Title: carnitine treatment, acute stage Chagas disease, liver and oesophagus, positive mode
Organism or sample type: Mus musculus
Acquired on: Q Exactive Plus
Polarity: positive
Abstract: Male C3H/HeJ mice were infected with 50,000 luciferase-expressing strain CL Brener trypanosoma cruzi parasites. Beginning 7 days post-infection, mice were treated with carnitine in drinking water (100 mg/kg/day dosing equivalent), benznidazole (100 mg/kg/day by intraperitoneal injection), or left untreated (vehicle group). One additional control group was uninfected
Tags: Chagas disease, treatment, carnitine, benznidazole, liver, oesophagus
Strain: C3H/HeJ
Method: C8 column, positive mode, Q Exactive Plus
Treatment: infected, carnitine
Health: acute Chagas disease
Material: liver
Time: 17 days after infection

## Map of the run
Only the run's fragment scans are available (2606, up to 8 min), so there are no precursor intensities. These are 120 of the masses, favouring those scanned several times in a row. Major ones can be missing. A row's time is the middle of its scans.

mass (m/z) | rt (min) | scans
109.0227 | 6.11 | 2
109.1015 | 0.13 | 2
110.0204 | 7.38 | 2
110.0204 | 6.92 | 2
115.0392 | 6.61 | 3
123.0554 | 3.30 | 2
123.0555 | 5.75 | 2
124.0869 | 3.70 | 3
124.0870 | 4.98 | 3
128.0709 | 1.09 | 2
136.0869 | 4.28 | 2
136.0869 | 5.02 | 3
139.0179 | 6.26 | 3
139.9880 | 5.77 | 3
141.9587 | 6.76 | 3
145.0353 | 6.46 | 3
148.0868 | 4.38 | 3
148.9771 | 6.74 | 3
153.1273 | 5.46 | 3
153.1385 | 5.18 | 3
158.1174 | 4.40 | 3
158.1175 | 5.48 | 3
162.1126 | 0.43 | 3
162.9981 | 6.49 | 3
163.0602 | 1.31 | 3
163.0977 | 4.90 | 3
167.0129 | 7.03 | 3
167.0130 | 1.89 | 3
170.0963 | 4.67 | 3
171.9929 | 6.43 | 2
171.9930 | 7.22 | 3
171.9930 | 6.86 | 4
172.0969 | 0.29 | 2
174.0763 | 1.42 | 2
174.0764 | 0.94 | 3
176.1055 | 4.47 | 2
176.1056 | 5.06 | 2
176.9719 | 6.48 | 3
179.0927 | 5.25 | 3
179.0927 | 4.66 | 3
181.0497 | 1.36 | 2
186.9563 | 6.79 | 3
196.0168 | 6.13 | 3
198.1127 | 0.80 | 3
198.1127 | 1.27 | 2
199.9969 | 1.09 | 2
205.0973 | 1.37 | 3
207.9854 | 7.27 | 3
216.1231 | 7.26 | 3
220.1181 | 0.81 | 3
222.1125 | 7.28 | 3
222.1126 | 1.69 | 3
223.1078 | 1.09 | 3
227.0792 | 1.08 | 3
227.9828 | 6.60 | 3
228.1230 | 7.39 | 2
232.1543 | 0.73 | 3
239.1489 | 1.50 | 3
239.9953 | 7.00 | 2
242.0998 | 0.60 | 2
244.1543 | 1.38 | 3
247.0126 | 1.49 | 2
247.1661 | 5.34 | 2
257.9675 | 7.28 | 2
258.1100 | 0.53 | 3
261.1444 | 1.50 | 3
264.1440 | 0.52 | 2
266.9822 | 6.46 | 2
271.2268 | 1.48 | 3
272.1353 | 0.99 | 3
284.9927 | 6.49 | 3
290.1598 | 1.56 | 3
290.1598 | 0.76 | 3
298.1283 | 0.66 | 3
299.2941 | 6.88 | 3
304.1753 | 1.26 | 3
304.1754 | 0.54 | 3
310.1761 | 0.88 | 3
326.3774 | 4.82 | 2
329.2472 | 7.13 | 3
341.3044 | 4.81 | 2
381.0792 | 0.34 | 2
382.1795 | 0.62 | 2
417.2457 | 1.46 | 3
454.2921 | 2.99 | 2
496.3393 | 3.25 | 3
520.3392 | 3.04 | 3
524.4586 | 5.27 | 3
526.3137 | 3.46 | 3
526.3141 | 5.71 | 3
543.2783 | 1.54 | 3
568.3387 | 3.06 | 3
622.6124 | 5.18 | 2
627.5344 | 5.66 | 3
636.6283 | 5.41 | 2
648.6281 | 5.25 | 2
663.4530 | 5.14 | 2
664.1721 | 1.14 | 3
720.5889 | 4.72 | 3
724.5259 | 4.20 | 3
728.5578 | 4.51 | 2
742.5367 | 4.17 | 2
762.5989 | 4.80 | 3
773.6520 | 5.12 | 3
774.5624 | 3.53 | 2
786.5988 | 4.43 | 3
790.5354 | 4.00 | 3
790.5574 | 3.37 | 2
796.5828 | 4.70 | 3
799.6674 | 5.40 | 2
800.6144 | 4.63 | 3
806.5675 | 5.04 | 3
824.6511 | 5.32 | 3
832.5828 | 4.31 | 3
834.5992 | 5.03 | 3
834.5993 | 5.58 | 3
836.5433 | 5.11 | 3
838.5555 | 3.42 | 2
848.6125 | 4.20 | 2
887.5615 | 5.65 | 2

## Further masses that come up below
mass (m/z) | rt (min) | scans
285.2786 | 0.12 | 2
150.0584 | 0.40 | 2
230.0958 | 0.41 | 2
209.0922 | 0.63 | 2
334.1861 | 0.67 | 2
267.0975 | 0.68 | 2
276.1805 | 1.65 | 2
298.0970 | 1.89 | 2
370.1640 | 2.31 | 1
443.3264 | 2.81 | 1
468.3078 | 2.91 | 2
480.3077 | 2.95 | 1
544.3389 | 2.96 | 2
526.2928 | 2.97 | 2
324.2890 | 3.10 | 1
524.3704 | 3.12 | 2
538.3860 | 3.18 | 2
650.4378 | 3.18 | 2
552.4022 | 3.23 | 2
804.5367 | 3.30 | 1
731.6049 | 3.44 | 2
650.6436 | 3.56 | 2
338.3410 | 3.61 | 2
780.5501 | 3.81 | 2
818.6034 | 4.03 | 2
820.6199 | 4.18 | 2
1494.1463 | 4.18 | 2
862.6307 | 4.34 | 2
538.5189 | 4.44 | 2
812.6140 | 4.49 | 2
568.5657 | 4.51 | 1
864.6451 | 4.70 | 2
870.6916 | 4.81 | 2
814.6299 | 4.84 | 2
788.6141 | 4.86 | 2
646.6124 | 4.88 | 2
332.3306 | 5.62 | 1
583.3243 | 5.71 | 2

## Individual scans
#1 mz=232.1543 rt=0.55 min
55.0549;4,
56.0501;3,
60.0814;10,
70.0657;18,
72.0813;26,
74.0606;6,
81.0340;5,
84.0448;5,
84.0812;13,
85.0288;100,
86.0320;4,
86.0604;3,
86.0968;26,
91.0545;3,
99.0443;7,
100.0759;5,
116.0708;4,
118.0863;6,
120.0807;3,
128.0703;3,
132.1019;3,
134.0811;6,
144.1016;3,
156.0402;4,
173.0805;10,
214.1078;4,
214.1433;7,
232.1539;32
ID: CAR 4:0, C11H21NO4, [M+H]+; acylcarnitine by its class-specific fragments.
Assigned peaks:
  60.0814 C3H10N+ (C8H12O4 lost)
  70.0657 C4H8N+ (C7H14O4 lost)
  72.0813 C4H10N+ (C7H12O4 lost)
  74.0606 C3H8NO+ (C8H14O3 lost)
  81.0340 C5H5O+
  84.0448 C4H6NO+ (C7H16O3 lost)
  84.0812 C5H10N+ (C6H12O4 lost)
  85.0288 C4H5O2+ (C7H17NO2 lost)
  86.0968 C5H12N+ (C6H10O4 lost)
  99.0443 C5H7O2+ (C6H15NO2 lost)
  100.0759 C5H10NO+ (C6H12O3 lost)
  116.0708 C5H10NO2+ (C6H12O2 lost)
  118.0863 C5H12NO2+ (C6H10O2 lost)
  134.0811 C5H12NO3+ (C6H10O lost)
  173.0805 C8H13O4+ (C3H9N lost)
  214.1433 C11H20NO3+ (H2O lost)
  232.1539 C11H22NO4+ precursor

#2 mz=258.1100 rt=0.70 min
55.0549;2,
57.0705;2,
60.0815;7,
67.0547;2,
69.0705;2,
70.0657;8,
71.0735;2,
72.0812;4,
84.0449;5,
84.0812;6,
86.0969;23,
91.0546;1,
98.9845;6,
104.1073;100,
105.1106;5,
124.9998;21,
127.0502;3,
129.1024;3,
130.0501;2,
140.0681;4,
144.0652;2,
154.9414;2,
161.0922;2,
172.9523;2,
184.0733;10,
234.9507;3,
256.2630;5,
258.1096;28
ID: Level 3: C8H20NO6P | [M+H]+ | Glycero-3-phosphocholine or isomer | C[N+](C)(C)CCOP(=O)([O-])OCC(O)CO. Belongs to Glycerophospholipids.
Assigned peaks:
  60.0815 C3H10N+ (C5H11O6P lost)
  86.0969 C5H12N+ (C3H9O6P lost)
  98.9845 H4O4P+ (C8H17NO2 lost)
  104.1073 C5H14NO+ (C3H7O5P lost)
  124.9998 C2H6O4P+ (C6H15NO2 lost)
  184.0733 C5H15NO4P+ (C3H6O2 lost)
  258.1096 C8H21NO6P+ precursor

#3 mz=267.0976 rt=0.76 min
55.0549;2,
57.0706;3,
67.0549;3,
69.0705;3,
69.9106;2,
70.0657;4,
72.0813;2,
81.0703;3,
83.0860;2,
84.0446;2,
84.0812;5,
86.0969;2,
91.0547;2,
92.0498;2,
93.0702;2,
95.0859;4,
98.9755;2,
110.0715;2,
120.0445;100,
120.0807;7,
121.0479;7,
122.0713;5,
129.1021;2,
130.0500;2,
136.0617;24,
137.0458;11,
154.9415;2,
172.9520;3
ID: [M+H]+ of C12H14N2O5, probably Aminobenzoyl-glutamate, Nc1ccc(C(=O)NC(CCC(=O)O)C(=O)O)cc1. Estimated probability 0.72. Class: Carboxylic acids and derivatives.
Assigned peaks:
  84.0812 C5H10N+ (C7H5NO5 lost)
  95.0859 C7H11+ (C5H4N2O5 lost)
  120.0445 C7H6NO+ (piece *C(=O)c1ccc(N)cc1)
  120.0807 C8H10N+ (C4H5NO5 lost)
  136.0617 C4H10NO4+ (C8H5NO lost)
Structure candidates for C12H14N2O5 [M+H]+, most likely first:
  72% Aminobenzoyl-glutamate, Nc1ccc(C(=O)NC(CCC(=O)O)C(=O)O)cc1
  28% other

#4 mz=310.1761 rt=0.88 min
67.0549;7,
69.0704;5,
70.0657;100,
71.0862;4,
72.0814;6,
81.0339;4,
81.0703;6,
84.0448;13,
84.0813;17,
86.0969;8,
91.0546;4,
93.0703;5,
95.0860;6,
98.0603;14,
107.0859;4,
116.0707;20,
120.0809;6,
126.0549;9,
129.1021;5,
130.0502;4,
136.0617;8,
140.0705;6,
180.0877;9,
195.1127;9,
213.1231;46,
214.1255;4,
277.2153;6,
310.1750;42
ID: Likely Pro-Pro-Pro, O=C(O)C1CCCN1C(=O)C1CCCN1C(=O)C1CCCN1 or a close isomer (C15H23N3O4, [M+H]+). Estimated probability 0.71. Class: Polypeptides.
Assigned peaks:
  67.0549 C5H7+
  69.0704 C5H9+
  70.0657 C4H8N+
  72.0814 C4H10N+
  81.0703 C6H9+
  84.0448 C4H6NO+
  84.0813 C5H10N+
  86.0969 C5H12N+
  91.0546 C7H7+
  93.0703 C7H9+
  95.0860 C7H11+
  98.0603 C5H8NO+
  116.0707 C5H10NO2+ (C10H14N2O2 lost)
  120.0809 C8H10N+ (C7H14N2O4 lost)
  126.0549 C6H8NO2+ (C9H16N2O2 lost)
  129.1021 C6H13N2O+ (C9H11NO3 lost)
  130.0502 C5H8NO3+ (C10H16N2O lost)
  136.0617 C4H10NO4+ (C11H14N2 lost)
  140.0705 C7H10NO2+ (C8H14N2O2 lost)
  195.1127 C10H15N2O2+ (C5H9NO2 lost)
  213.1231 C10H17N2O3+ (C5H7NO lost)
  310.1750 C15H24N3O4+ precursor

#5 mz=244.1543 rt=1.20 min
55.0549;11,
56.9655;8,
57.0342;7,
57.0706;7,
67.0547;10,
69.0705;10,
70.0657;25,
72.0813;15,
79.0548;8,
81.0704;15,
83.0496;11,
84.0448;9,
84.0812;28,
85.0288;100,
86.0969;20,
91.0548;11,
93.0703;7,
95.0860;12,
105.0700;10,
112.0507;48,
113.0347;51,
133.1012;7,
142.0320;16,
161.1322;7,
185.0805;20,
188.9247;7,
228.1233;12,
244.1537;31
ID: Level 3: CAR 5:1 | C12H21NO4 | [M+H]+.
Assigned peaks:
  55.0549 C4H7+ (C8H15NO4 lost)
  57.0342 C3H5O+ (C9H17NO3 lost)
  57.0706 C4H9+ (C8H13NO4 lost)
  67.0547 C5H7+ (C7H15NO4 lost)
  69.0705 C5H9+ (C7H13NO4 lost)
  70.0657 C4H8N+ (C8H14O4 lost)
  72.0813 C4H10N+ (C8H12O4 lost)
  79.0548 C6H7+ (C6H15NO4 lost)
  81.0704 C6H9+ (C6H13NO4 lost)
  83.0496 C5H7O+ (C7H15NO3 lost)
  84.0448 C4H6NO+ (C8H16O3 lost)
  84.0812 C5H10N+ (C7H12O4 lost)
  85.0288 C4H5O2+ (C8H17NO2 lost)
  86.0969 C5H12N+ (C7H10O4 lost)
  91.0548 C7H7+
  93.0703 C7H9+ (C5H13NO4 lost)
  95.0860 C7H11+ (C5H11NO4 lost)
  105.0700 C8H9+
  133.1012 C10H13+
  185.0805 C9H13O4+ (C3H9N lost)
  228.1233 C11H18NO4+ (CH4 lost)
  244.1537 C12H22NO4+ precursor

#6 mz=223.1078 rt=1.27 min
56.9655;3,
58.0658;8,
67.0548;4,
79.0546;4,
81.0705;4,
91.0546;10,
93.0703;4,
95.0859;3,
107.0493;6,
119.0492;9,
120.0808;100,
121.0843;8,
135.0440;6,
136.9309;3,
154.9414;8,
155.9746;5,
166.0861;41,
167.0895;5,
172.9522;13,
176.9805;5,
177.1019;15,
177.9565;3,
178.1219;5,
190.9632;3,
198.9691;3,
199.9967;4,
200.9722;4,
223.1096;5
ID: Level 3: C11H14N2O3 | [M+H]+ | Glycyl-L-phenylalanine or isomer | NCC(=O)NC(Cc1ccccc1)C(=O)O. Compound class: Carboxylic acids and derivatives.
Assigned peaks:
  58.0658 C3H8N+ (C8H7NO3 lost)
  79.0546 C6H7+ (C5H8N2O3 lost)
  91.0546 C7H7+ (C4H8N2O3 lost)
  93.0703 C7H9+ (C4H6N2O3 lost)
  107.0493 C7H7O+ (C4H8N2O2 lost)
  119.0492 C8H7O+ (C3H8N2O2 lost)
  120.0808 C8H10N+ (C3H5NO3 lost)
  135.0440 C8H7O2+ (C3H8N2O lost)
  166.0861 C9H12NO2+ (C2H3NO lost)
  177.1019 C10H13N2O+ (CH2O2 lost)
  223.1096 C11H15N2O3+ precursor

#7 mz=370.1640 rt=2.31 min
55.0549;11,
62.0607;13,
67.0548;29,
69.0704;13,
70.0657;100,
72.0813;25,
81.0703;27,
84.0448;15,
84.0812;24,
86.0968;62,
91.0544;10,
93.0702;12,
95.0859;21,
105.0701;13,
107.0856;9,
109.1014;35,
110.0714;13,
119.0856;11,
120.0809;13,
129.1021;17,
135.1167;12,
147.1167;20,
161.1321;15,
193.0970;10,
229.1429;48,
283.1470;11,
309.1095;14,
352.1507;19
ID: Tentatively the lipid LPE 9:1;O (C14H28NO8P, [M+H]+). This scan alone may not settle the call. Estimated probability 0.82.
Assigned peaks:
  55.0549 C4H7+
  62.0607 C2H8NO+
  67.0548 C5H7+
  69.0704 C5H9+
  70.0657 C4H8N+
  72.0813 C4H10N+
  81.0703 C6H9+
  84.0448 C4H6NO+
  84.0812 C5H10N+
  86.0968 C5H12N+
  91.0544 C7H7+
  93.0702 C7H9+
  95.0859 C7H11+
  105.0701 C8H9+
  107.0856 C8H11+
  109.1014 C8H13+
  119.0856 C9H11+
  120.0809 C8H10N+
  135.1167 C10H15+
  147.1167 C11H15+
  161.1321 C12H17+
  229.1429 C12H21O4+ (C2H8NO4P lost)
  309.1095 C12H22O7P+ (C2H7NO lost)

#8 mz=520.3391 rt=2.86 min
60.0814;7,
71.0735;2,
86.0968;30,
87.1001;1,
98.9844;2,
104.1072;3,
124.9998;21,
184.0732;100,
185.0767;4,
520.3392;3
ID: Level 3: LPC 18:2 | C26H50NO7P | [M+H]+.
Assigned peaks:
  60.0814 C3H10N+
  86.0968 C5H12N+
  124.9998 C2H6O4P+
  184.0732 C5H15NO4P+
  520.3392 C26H51NO7P+ precursor

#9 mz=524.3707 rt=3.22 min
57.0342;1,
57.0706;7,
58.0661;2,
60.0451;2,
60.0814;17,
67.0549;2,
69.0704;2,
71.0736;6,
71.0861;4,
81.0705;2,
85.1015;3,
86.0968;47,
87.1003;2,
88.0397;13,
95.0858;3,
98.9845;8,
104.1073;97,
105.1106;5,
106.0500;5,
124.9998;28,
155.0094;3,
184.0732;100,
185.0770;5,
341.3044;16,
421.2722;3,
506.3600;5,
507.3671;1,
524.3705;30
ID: Lipid: LPC 18:0 (C26H54NO7P, [M+H]+).
Assigned peaks:
  57.0706 C4H9+
  60.0814 C3H10N+
  86.0968 C5H12N+
  88.0397 C3H6NO2+
  98.9845 H4O4P+
  104.1073 C5H14NO+
  106.0500 C3H8NO3+
  124.9998 C2H6O4P+
  184.0732 C5H15NO4P+
  341.3044 C21H41O3+ (C5H14NO4P lost)
  506.3600 C26H53NO6P+ (H2O lost)
  524.3705 C26H55NO7P+ precursor

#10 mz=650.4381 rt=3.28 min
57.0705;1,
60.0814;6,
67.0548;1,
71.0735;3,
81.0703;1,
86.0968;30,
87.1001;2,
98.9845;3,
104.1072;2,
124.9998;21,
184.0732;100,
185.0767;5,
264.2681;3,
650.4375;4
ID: Probably PC 25:1;O, C33H65NO9P, as [M]+. Estimated probability 0.70.
Assigned peaks:
  60.0814 C3H10N+
  86.0968 C5H12N+
  124.9998 C2H6O4P+
  184.0732 C5H15NO4P+
  650.4375 C33H65NO9P+ precursor

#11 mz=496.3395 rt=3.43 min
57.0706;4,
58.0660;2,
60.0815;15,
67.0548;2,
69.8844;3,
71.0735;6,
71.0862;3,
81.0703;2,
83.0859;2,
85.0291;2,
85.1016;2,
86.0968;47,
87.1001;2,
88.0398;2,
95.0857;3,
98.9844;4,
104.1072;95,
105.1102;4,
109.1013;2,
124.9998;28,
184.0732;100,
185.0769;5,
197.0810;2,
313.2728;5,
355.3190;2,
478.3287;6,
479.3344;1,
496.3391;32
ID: Lipid: LPC 16:0 (C24H50NO7P, [M+H]+).
Assigned peaks:
  57.0706 C4H9+
  60.0815 C3H10N+
  86.0968 C5H12N+
  98.9844 H4O4P+
  104.1072 C5H14NO+
  124.9998 C2H6O4P+
  184.0732 C5H15NO4P+
  313.2728 C19H37O3+ (C5H14NO4P lost)
  478.3287 C24H49NO6P+ (H2O lost)
  496.3391 C24H51NO7P+ precursor

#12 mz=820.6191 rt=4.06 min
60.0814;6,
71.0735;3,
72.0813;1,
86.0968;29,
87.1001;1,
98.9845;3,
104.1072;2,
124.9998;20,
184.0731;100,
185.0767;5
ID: [M+H]+ of PC O-40:6, C48H86NO7P (rule-based lipid annotation).
Assigned peaks:
  60.0814 C3H10N+
  86.0968 C5H12N+
  124.9998 C2H6O4P+
  184.0731 C5H15NO4P+

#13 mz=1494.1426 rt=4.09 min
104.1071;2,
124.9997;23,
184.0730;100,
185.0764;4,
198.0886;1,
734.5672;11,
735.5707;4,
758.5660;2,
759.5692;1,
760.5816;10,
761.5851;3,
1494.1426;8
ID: Tentatively the lipid PC O-32:0;O (C40H82NO8P, [2M+Na]+). Another ion of the same compound would help confirm this. Estimated probability 0.57.

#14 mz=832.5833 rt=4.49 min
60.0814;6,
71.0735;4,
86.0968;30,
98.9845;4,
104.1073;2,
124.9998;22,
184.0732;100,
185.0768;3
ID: Level 3: PC 40:7 | C48H82NO8P | [M+H]+.
Assigned peaks:
  60.0814 C3H10N+
  86.0968 C5H12N+
  124.9998 C2H6O4P+
  184.0732 C5H15NO4P+

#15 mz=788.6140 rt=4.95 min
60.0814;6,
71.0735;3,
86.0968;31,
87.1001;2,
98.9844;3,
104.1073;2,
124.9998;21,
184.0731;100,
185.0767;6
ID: phosphatidylcholine; PC 36:1; C44H86NO8P; [M+H]+.
Assigned peaks:
  60.0814 C3H10N+
  86.0968 C5H12N+
  124.9998 C2H6O4P+
  184.0731 C5H15NO4P+

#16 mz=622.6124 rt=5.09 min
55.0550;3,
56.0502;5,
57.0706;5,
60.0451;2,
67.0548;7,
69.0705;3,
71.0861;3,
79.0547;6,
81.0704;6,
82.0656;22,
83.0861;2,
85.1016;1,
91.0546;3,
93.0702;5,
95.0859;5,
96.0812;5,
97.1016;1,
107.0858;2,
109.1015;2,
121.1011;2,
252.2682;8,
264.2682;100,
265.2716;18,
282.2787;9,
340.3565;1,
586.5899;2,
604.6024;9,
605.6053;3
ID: [M+H]+ of Cer 18:1;O2/22:0, C40H79NO3 (rule-based lipid annotation).
Assigned peaks:
  56.0502 C3H6N+
  57.0706 C4H9+
  67.0548 C5H7+
  79.0547 C6H7+
  81.0704 C6H9+
  82.0656 C5H8N+
  93.0702 C7H9+
  95.0859 C7H11+
  96.0812 C6H10N+
  252.2682 C17H34N+
  264.2682 C18H34N+
  282.2787 C18H36NO+
  604.6024 C40H78NO2+ (H2O lost)

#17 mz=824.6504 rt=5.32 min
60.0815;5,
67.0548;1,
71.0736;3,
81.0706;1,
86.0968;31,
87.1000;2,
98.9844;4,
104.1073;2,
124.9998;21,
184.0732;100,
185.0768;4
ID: Lipid: PC O-40:4 (C48H90NO7P, [M+H]+). Only the total of carbons and double bonds is known.
Assigned peaks:
  60.0815 C3H10N+
  86.0968 C5H12N+
  124.9998 C2H6O4P+
  184.0732 C5H15NO4P+

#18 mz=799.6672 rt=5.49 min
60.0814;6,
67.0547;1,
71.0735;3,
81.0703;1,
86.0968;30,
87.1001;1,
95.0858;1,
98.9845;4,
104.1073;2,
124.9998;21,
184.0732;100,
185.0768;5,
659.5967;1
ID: Fragments are those of a sphingomyelin. Mass fits SM 41:2;O2, C46H91N2O6P, as [M+H]+. Sum composition; the individual chains are not resolved.
Assigned peaks:
  60.0814 C3H10N+
  86.0968 C5H12N+
  124.9998 C2H6O4P+
  184.0732 C5H15NO4P+

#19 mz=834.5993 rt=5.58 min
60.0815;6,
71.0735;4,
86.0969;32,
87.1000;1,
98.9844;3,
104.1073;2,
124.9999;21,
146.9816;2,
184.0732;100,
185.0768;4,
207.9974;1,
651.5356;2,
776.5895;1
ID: Lipid PC 40:6 (C48H84NO8P, [M+H]+); chains and positions are not fixed. Estimated probability 0.99.
Assigned peaks:
  60.0815 C3H10N+
  86.0969 C5H12N+
  124.9999 C2H6O4P+
  184.0732 C5H15NO4P+

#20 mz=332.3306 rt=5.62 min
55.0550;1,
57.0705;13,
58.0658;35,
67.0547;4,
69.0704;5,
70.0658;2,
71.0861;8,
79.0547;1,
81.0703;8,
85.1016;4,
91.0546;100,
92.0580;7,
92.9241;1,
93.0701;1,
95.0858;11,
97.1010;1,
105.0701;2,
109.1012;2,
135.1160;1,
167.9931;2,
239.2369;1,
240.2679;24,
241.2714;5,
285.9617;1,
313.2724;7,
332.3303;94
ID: Likely Benzyl-dimethyl-tetradecylammonium, CCCCCCCCCCCCCC[N+](C)(C)Cc1ccccc1 or a close isomer (C23H42N, [M]+). Estimated probability 0.73. Class: Benzene and substituted derivatives.
Assigned peaks:
  57.0705 C4H9+
  58.0658 C3H8N+
  67.0547 C5H7+
  69.0704 C5H9+
  71.0861 C5H11+
  81.0703 C6H9+
  91.0546 C7H7+
  95.0858 C7H11+
  240.2679 C16H34N+ (C7H8 lost)
  332.3303 C23H42N+ precursor

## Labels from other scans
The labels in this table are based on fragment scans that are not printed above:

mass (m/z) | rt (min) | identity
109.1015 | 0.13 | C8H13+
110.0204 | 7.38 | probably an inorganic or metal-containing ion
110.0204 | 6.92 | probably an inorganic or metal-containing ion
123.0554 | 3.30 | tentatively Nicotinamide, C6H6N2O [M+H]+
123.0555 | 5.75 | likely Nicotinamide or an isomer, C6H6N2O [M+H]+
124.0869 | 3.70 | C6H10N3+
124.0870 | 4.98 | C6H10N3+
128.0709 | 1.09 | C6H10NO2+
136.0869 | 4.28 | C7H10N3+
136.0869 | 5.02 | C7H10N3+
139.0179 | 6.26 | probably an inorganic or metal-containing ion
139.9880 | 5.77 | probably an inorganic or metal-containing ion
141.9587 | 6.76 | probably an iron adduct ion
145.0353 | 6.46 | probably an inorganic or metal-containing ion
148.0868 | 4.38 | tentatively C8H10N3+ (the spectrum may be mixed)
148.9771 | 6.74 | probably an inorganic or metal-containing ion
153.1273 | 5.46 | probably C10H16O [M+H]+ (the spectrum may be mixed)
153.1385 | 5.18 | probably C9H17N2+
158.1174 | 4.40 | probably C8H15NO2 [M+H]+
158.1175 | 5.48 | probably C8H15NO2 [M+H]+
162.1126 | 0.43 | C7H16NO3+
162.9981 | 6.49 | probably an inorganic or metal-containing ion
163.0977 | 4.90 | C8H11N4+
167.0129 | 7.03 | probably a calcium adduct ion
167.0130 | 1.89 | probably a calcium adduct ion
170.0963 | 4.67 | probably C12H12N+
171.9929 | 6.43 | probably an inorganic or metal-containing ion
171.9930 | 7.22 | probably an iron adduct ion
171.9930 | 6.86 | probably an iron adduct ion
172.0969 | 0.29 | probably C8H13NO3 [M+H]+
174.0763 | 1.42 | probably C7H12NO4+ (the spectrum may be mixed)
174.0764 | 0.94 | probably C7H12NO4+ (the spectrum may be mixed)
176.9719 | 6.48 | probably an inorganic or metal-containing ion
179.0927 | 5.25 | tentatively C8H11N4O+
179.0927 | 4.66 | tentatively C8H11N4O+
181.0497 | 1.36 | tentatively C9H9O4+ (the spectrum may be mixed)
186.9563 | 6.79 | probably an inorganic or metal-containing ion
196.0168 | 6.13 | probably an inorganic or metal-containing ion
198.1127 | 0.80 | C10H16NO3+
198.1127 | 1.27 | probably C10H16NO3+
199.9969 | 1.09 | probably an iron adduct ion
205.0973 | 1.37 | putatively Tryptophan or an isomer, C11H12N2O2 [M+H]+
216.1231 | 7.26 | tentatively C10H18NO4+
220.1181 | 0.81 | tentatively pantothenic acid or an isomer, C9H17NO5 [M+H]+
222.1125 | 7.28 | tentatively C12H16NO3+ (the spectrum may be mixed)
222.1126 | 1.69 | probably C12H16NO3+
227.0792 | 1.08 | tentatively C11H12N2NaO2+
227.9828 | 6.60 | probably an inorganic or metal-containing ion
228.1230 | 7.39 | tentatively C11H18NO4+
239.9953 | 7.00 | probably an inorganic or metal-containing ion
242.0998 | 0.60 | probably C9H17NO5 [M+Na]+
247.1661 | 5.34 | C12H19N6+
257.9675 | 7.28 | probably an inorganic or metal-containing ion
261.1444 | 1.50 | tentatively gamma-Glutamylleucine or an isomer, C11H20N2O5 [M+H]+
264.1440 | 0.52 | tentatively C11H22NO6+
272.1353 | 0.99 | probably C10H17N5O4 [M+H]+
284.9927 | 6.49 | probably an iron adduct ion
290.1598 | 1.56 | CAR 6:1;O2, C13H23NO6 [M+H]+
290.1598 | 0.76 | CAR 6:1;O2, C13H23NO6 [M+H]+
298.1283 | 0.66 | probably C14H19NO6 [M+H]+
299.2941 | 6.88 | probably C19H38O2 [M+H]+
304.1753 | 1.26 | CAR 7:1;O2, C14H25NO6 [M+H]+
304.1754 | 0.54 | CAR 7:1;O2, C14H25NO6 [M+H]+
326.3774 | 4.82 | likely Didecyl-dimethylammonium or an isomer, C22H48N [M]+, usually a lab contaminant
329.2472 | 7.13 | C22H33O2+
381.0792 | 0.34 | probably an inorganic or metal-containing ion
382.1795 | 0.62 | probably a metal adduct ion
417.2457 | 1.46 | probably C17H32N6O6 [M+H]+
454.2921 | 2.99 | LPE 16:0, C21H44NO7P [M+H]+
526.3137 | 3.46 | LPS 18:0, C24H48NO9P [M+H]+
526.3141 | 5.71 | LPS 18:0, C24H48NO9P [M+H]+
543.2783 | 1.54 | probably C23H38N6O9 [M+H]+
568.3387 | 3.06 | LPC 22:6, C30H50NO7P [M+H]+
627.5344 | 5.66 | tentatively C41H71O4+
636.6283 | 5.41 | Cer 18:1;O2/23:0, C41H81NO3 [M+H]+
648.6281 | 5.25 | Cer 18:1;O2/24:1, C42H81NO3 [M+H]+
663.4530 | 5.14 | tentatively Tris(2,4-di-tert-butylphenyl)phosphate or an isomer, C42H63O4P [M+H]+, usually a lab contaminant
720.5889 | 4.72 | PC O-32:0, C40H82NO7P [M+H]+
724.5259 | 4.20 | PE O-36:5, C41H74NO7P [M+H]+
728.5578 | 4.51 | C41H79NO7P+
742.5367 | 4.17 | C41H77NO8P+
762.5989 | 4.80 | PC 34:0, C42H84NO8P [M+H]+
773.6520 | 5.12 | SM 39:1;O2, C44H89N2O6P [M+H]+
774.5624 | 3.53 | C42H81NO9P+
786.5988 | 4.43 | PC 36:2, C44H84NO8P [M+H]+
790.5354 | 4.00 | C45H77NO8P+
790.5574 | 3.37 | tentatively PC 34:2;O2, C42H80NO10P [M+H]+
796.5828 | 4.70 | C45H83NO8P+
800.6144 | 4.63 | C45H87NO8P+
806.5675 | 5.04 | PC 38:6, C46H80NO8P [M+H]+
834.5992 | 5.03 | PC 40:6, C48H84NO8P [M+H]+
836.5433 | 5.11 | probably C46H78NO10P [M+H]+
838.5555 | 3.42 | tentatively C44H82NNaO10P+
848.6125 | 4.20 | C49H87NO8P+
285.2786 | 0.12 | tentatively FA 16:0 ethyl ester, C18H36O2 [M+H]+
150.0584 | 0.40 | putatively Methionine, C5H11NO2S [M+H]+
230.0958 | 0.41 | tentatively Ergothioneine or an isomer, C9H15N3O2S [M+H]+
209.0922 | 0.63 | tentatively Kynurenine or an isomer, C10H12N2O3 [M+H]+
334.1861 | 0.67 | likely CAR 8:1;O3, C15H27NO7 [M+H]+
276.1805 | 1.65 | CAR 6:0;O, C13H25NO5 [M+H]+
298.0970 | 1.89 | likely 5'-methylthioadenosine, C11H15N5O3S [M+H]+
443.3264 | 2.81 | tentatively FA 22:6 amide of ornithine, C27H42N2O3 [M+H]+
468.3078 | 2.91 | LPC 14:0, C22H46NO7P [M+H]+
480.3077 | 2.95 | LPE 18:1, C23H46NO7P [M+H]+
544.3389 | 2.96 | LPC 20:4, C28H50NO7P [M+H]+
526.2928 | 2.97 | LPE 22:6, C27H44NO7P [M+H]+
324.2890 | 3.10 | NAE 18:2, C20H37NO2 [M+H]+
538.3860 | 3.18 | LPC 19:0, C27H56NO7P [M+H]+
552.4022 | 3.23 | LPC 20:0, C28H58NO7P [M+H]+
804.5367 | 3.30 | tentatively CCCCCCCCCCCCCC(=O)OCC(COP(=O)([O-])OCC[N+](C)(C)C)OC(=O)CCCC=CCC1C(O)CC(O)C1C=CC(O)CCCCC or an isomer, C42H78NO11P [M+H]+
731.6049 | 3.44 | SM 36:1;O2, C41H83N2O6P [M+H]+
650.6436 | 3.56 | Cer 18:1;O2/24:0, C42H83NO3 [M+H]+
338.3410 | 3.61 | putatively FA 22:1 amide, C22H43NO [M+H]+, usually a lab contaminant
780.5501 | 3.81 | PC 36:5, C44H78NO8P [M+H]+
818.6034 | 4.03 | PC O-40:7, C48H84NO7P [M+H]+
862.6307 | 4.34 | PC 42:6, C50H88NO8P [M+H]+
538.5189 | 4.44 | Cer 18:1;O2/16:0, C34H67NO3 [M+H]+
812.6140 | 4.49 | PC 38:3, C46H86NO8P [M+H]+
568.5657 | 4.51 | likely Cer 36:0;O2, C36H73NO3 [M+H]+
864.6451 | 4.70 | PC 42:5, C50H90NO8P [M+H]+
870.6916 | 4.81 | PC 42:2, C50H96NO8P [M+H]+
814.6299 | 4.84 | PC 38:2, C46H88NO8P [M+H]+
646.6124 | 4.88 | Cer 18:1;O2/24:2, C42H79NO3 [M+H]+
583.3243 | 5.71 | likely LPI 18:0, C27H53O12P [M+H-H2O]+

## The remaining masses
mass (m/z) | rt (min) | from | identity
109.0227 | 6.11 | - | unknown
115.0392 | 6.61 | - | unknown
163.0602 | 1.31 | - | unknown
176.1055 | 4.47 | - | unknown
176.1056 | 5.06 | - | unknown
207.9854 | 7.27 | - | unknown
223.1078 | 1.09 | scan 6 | tentatively Glycyl-L-phenylalanine or an isomer, C11H14N2O3 [M+H]+
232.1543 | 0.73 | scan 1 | CAR 4:0, C11H21NO4 [M+H]+
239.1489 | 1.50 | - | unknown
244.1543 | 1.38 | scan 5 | CAR 5:1, C12H21NO4 [M+H]+
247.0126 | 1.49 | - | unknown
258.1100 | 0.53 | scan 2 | tentatively Glycero-3-phosphocholine or an isomer, C8H20NO6P [M+H]+
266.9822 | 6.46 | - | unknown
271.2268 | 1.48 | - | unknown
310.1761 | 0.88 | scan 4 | likely Pro-Pro-Pro or an isomer, C15H23N3O4 [M+H]+
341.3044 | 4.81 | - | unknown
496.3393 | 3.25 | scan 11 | LPC 16:0, C24H50NO7P [M+H]+
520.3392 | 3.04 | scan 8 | LPC 18:2, C26H50NO7P [M+H]+
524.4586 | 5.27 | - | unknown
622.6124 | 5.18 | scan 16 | Cer 18:1;O2/22:0, C40H79NO3 [M+H]+
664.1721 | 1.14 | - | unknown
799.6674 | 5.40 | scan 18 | SM 41:2;O2, C46H91N2O6P [M+H]+
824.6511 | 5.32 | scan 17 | PC O-40:4, C48H90NO7P [M+H]+
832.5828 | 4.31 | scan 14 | PC 40:7, C48H82NO8P [M+H]+
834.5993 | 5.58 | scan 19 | PC 40:6, C48H84NO8P [M+H]+
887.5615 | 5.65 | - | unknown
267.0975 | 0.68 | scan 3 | likely Aminobenzoyl-glutamate, C12H14N2O5 [M+H]+
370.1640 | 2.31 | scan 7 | tentatively LPE 9:1;O, C14H28NO8P [M+H]+
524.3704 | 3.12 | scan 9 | LPC 18:0, C26H54NO7P [M+H]+
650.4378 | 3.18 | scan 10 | likely PC 25:1;O, C33H65NO9P [M]+
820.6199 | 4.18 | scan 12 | PC O-40:6, C48H86NO7P [M+H]+
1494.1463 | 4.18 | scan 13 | tentatively PC O-32:0;O, C40H82NO8P [2M+Na]+
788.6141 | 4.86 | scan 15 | PC 36:1, C44H86NO8P [M+H]+
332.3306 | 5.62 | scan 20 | likely Benzyl-dimethyl-tetradecylammonium or an isomer, C23H42N [M]+, usually a lab contaminant

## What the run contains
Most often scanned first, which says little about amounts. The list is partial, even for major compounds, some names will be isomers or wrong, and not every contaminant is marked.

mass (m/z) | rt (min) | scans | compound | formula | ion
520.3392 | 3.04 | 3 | LPC 18:2 | C26H50NO7P | [M+H]+
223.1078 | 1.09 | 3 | tentatively Glycyl-L-phenylalanine or an isomer | C11H14N2O3 | [M+H]+
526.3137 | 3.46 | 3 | LPS 18:0 | C24H48NO9P | [M+H]+
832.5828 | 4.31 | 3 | PC 40:7 | C48H82NO8P | [M+H]+
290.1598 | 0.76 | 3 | CAR 6:1;O2 | C13H23NO6 | [M+H]+
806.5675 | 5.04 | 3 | PC 38:6 | C46H80NO8P | [M+H]+
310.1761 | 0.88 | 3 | likely Pro-Pro-Pro or an isomer | C15H23N3O4 | [M+H]+
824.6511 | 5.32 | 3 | PC O-40:4 | C48H90NO7P | [M+H]+
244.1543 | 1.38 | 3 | CAR 5:1 | C12H21NO4 | [M+H]+
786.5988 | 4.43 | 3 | PC 36:2 | C44H84NO8P | [M+H]+
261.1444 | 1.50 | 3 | tentatively gamma-Glutamylleucine or an isomer | C11H20N2O5 | [M+H]+
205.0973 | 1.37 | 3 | putatively Tryptophan or an isomer | C11H12N2O2 | [M+H]+
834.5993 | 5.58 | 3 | PC 40:6 | C48H84NO8P | [M+H]+
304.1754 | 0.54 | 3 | CAR 7:1;O2 | C14H25NO6 | [M+H]+
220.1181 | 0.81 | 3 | tentatively pantothenic acid or an isomer | C9H17NO5 | [M+H]+
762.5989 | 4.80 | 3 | PC 34:0 | C42H84NO8P | [M+H]+
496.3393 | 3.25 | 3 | LPC 16:0 | C24H50NO7P | [M+H]+
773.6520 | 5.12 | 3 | SM 39:1;O2 | C44H89N2O6P | [M+H]+
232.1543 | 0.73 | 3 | CAR 4:0 | C11H21NO4 | [M+H]+
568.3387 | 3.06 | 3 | LPC 22:6 | C30H50NO7P | [M+H]+
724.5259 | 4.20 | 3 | PE O-36:5 | C41H74NO7P | [M+H]+
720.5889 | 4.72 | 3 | PC O-32:0 | C40H82NO7P | [M+H]+
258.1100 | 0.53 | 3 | tentatively Glycero-3-phosphocholine or an isomer | C8H20NO6P | [M+H]+
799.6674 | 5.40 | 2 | SM 41:2;O2 | C46H91N2O6P | [M+H]+
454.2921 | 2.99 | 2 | LPE 16:0 | C21H44NO7P | [M+H]+
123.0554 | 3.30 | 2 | tentatively Nicotinamide | C6H6N2O | [M+H]+
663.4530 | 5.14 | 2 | tentatively Tris(2,4-di-tert-butylphenyl)phosphate or an isomer, usually a lab contaminant | C42H63O4P | [M+H]+
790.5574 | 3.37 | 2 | tentatively PC 34:2;O2 | C42H80NO10P | [M+H]+
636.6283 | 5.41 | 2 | Cer 18:1;O2/23:0 | C41H81NO3 | [M+H]+
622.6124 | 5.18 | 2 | Cer 18:1;O2/22:0 | C40H79NO3 | [M+H]+
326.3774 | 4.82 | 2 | likely Didecyl-dimethylammonium or an isomer, usually a lab contaminant | C22H48N | [M]+
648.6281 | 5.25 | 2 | Cer 18:1;O2/24:1 | C42H81NO3 | [M+H]+
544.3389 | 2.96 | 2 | LPC 20:4 | C28H50NO7P | [M+H]+
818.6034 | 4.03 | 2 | PC O-40:7 | C48H84NO7P | [M+H]+
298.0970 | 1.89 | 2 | likely 5'-methylthioadenosine | C11H15N5O3S | [M+H]+
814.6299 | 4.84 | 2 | PC 38:2 | C46H88NO8P | [M+H]+
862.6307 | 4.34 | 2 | PC 42:6 | C50H88NO8P | [M+H]+
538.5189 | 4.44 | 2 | Cer 18:1;O2/16:0 | C34H67NO3 | [M+H]+
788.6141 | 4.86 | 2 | PC 36:1 | C44H86NO8P | [M+H]+
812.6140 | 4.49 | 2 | PC 38:3 | C46H86NO8P | [M+H]+
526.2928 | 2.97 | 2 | LPE 22:6 | C27H44NO7P | [M+H]+
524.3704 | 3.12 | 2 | LPC 18:0 | C26H54NO7P | [M+H]+
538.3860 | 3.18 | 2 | LPC 19:0 | C27H56NO7P | [M+H]+
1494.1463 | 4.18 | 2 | tentatively PC O-32:0;O | C40H82NO8P | [2M+Na]+
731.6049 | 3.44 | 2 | SM 36:1;O2 | C41H83N2O6P | [M+H]+
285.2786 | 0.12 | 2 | tentatively FA 16:0 ethyl ester | C18H36O2 | [M+H]+
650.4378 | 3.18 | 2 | likely PC 25:1;O | C33H65NO9P | [M]+
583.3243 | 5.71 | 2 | likely LPI 18:0 | C27H53O12P | [M+H-H2O]+
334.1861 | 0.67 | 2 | likely CAR 8:1;O3 | C15H27NO7 | [M+H]+
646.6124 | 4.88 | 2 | Cer 18:1;O2/24:2 | C42H79NO3 | [M+H]+
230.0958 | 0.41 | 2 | tentatively Ergothioneine or an isomer | C9H15N3O2S | [M+H]+
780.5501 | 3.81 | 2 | PC 36:5 | C44H78NO8P | [M+H]+
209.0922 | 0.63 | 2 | tentatively Kynurenine or an isomer | C10H12N2O3 | [M+H]+
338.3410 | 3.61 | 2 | putatively FA 22:1 amide, usually a lab contaminant | C22H43NO | [M+H]+
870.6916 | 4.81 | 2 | PC 42:2 | C50H96NO8P | [M+H]+
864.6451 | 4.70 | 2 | PC 42:5 | C50H90NO8P | [M+H]+
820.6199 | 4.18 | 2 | PC O-40:6 | C48H86NO7P | [M+H]+
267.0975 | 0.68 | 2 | likely Aminobenzoyl-glutamate | C12H14N2O5 | [M+H]+
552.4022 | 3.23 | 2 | LPC 20:0 | C28H58NO7P | [M+H]+
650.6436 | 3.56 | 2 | Cer 18:1;O2/24:0 | C42H83NO3 | [M+H]+
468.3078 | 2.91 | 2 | LPC 14:0 | C22H46NO7P | [M+H]+
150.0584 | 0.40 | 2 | putatively Methionine | C5H11NO2S | [M+H]+
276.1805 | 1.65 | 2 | CAR 6:0;O | C13H25NO5 | [M+H]+
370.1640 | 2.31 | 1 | tentatively LPE 9:1;O | C14H28NO8P | [M+H]+
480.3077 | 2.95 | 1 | LPE 18:1 | C23H46NO7P | [M+H]+
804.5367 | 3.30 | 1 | tentatively CCCCCCCCCCCCCC(=O)OCC(COP(=O)([O-])OCC[N+](C)(C)C)OC(=O)CCCC=CCC1C(O)CC(O)C1C=CC(O)CCCCC or an isomer | C42H78NO11P | [M+H]+
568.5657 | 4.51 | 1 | likely Cer 36:0;O2 | C36H73NO3 | [M+H]+
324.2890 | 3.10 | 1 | NAE 18:2 | C20H37NO2 | [M+H]+
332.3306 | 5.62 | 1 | likely Benzyl-dimethyl-tetradecylammonium or an isomer, usually a lab contaminant | C23H42N | [M]+
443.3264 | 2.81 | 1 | tentatively FA 22:6 amide of ornithine | C27H42N2O3 | [M+H]+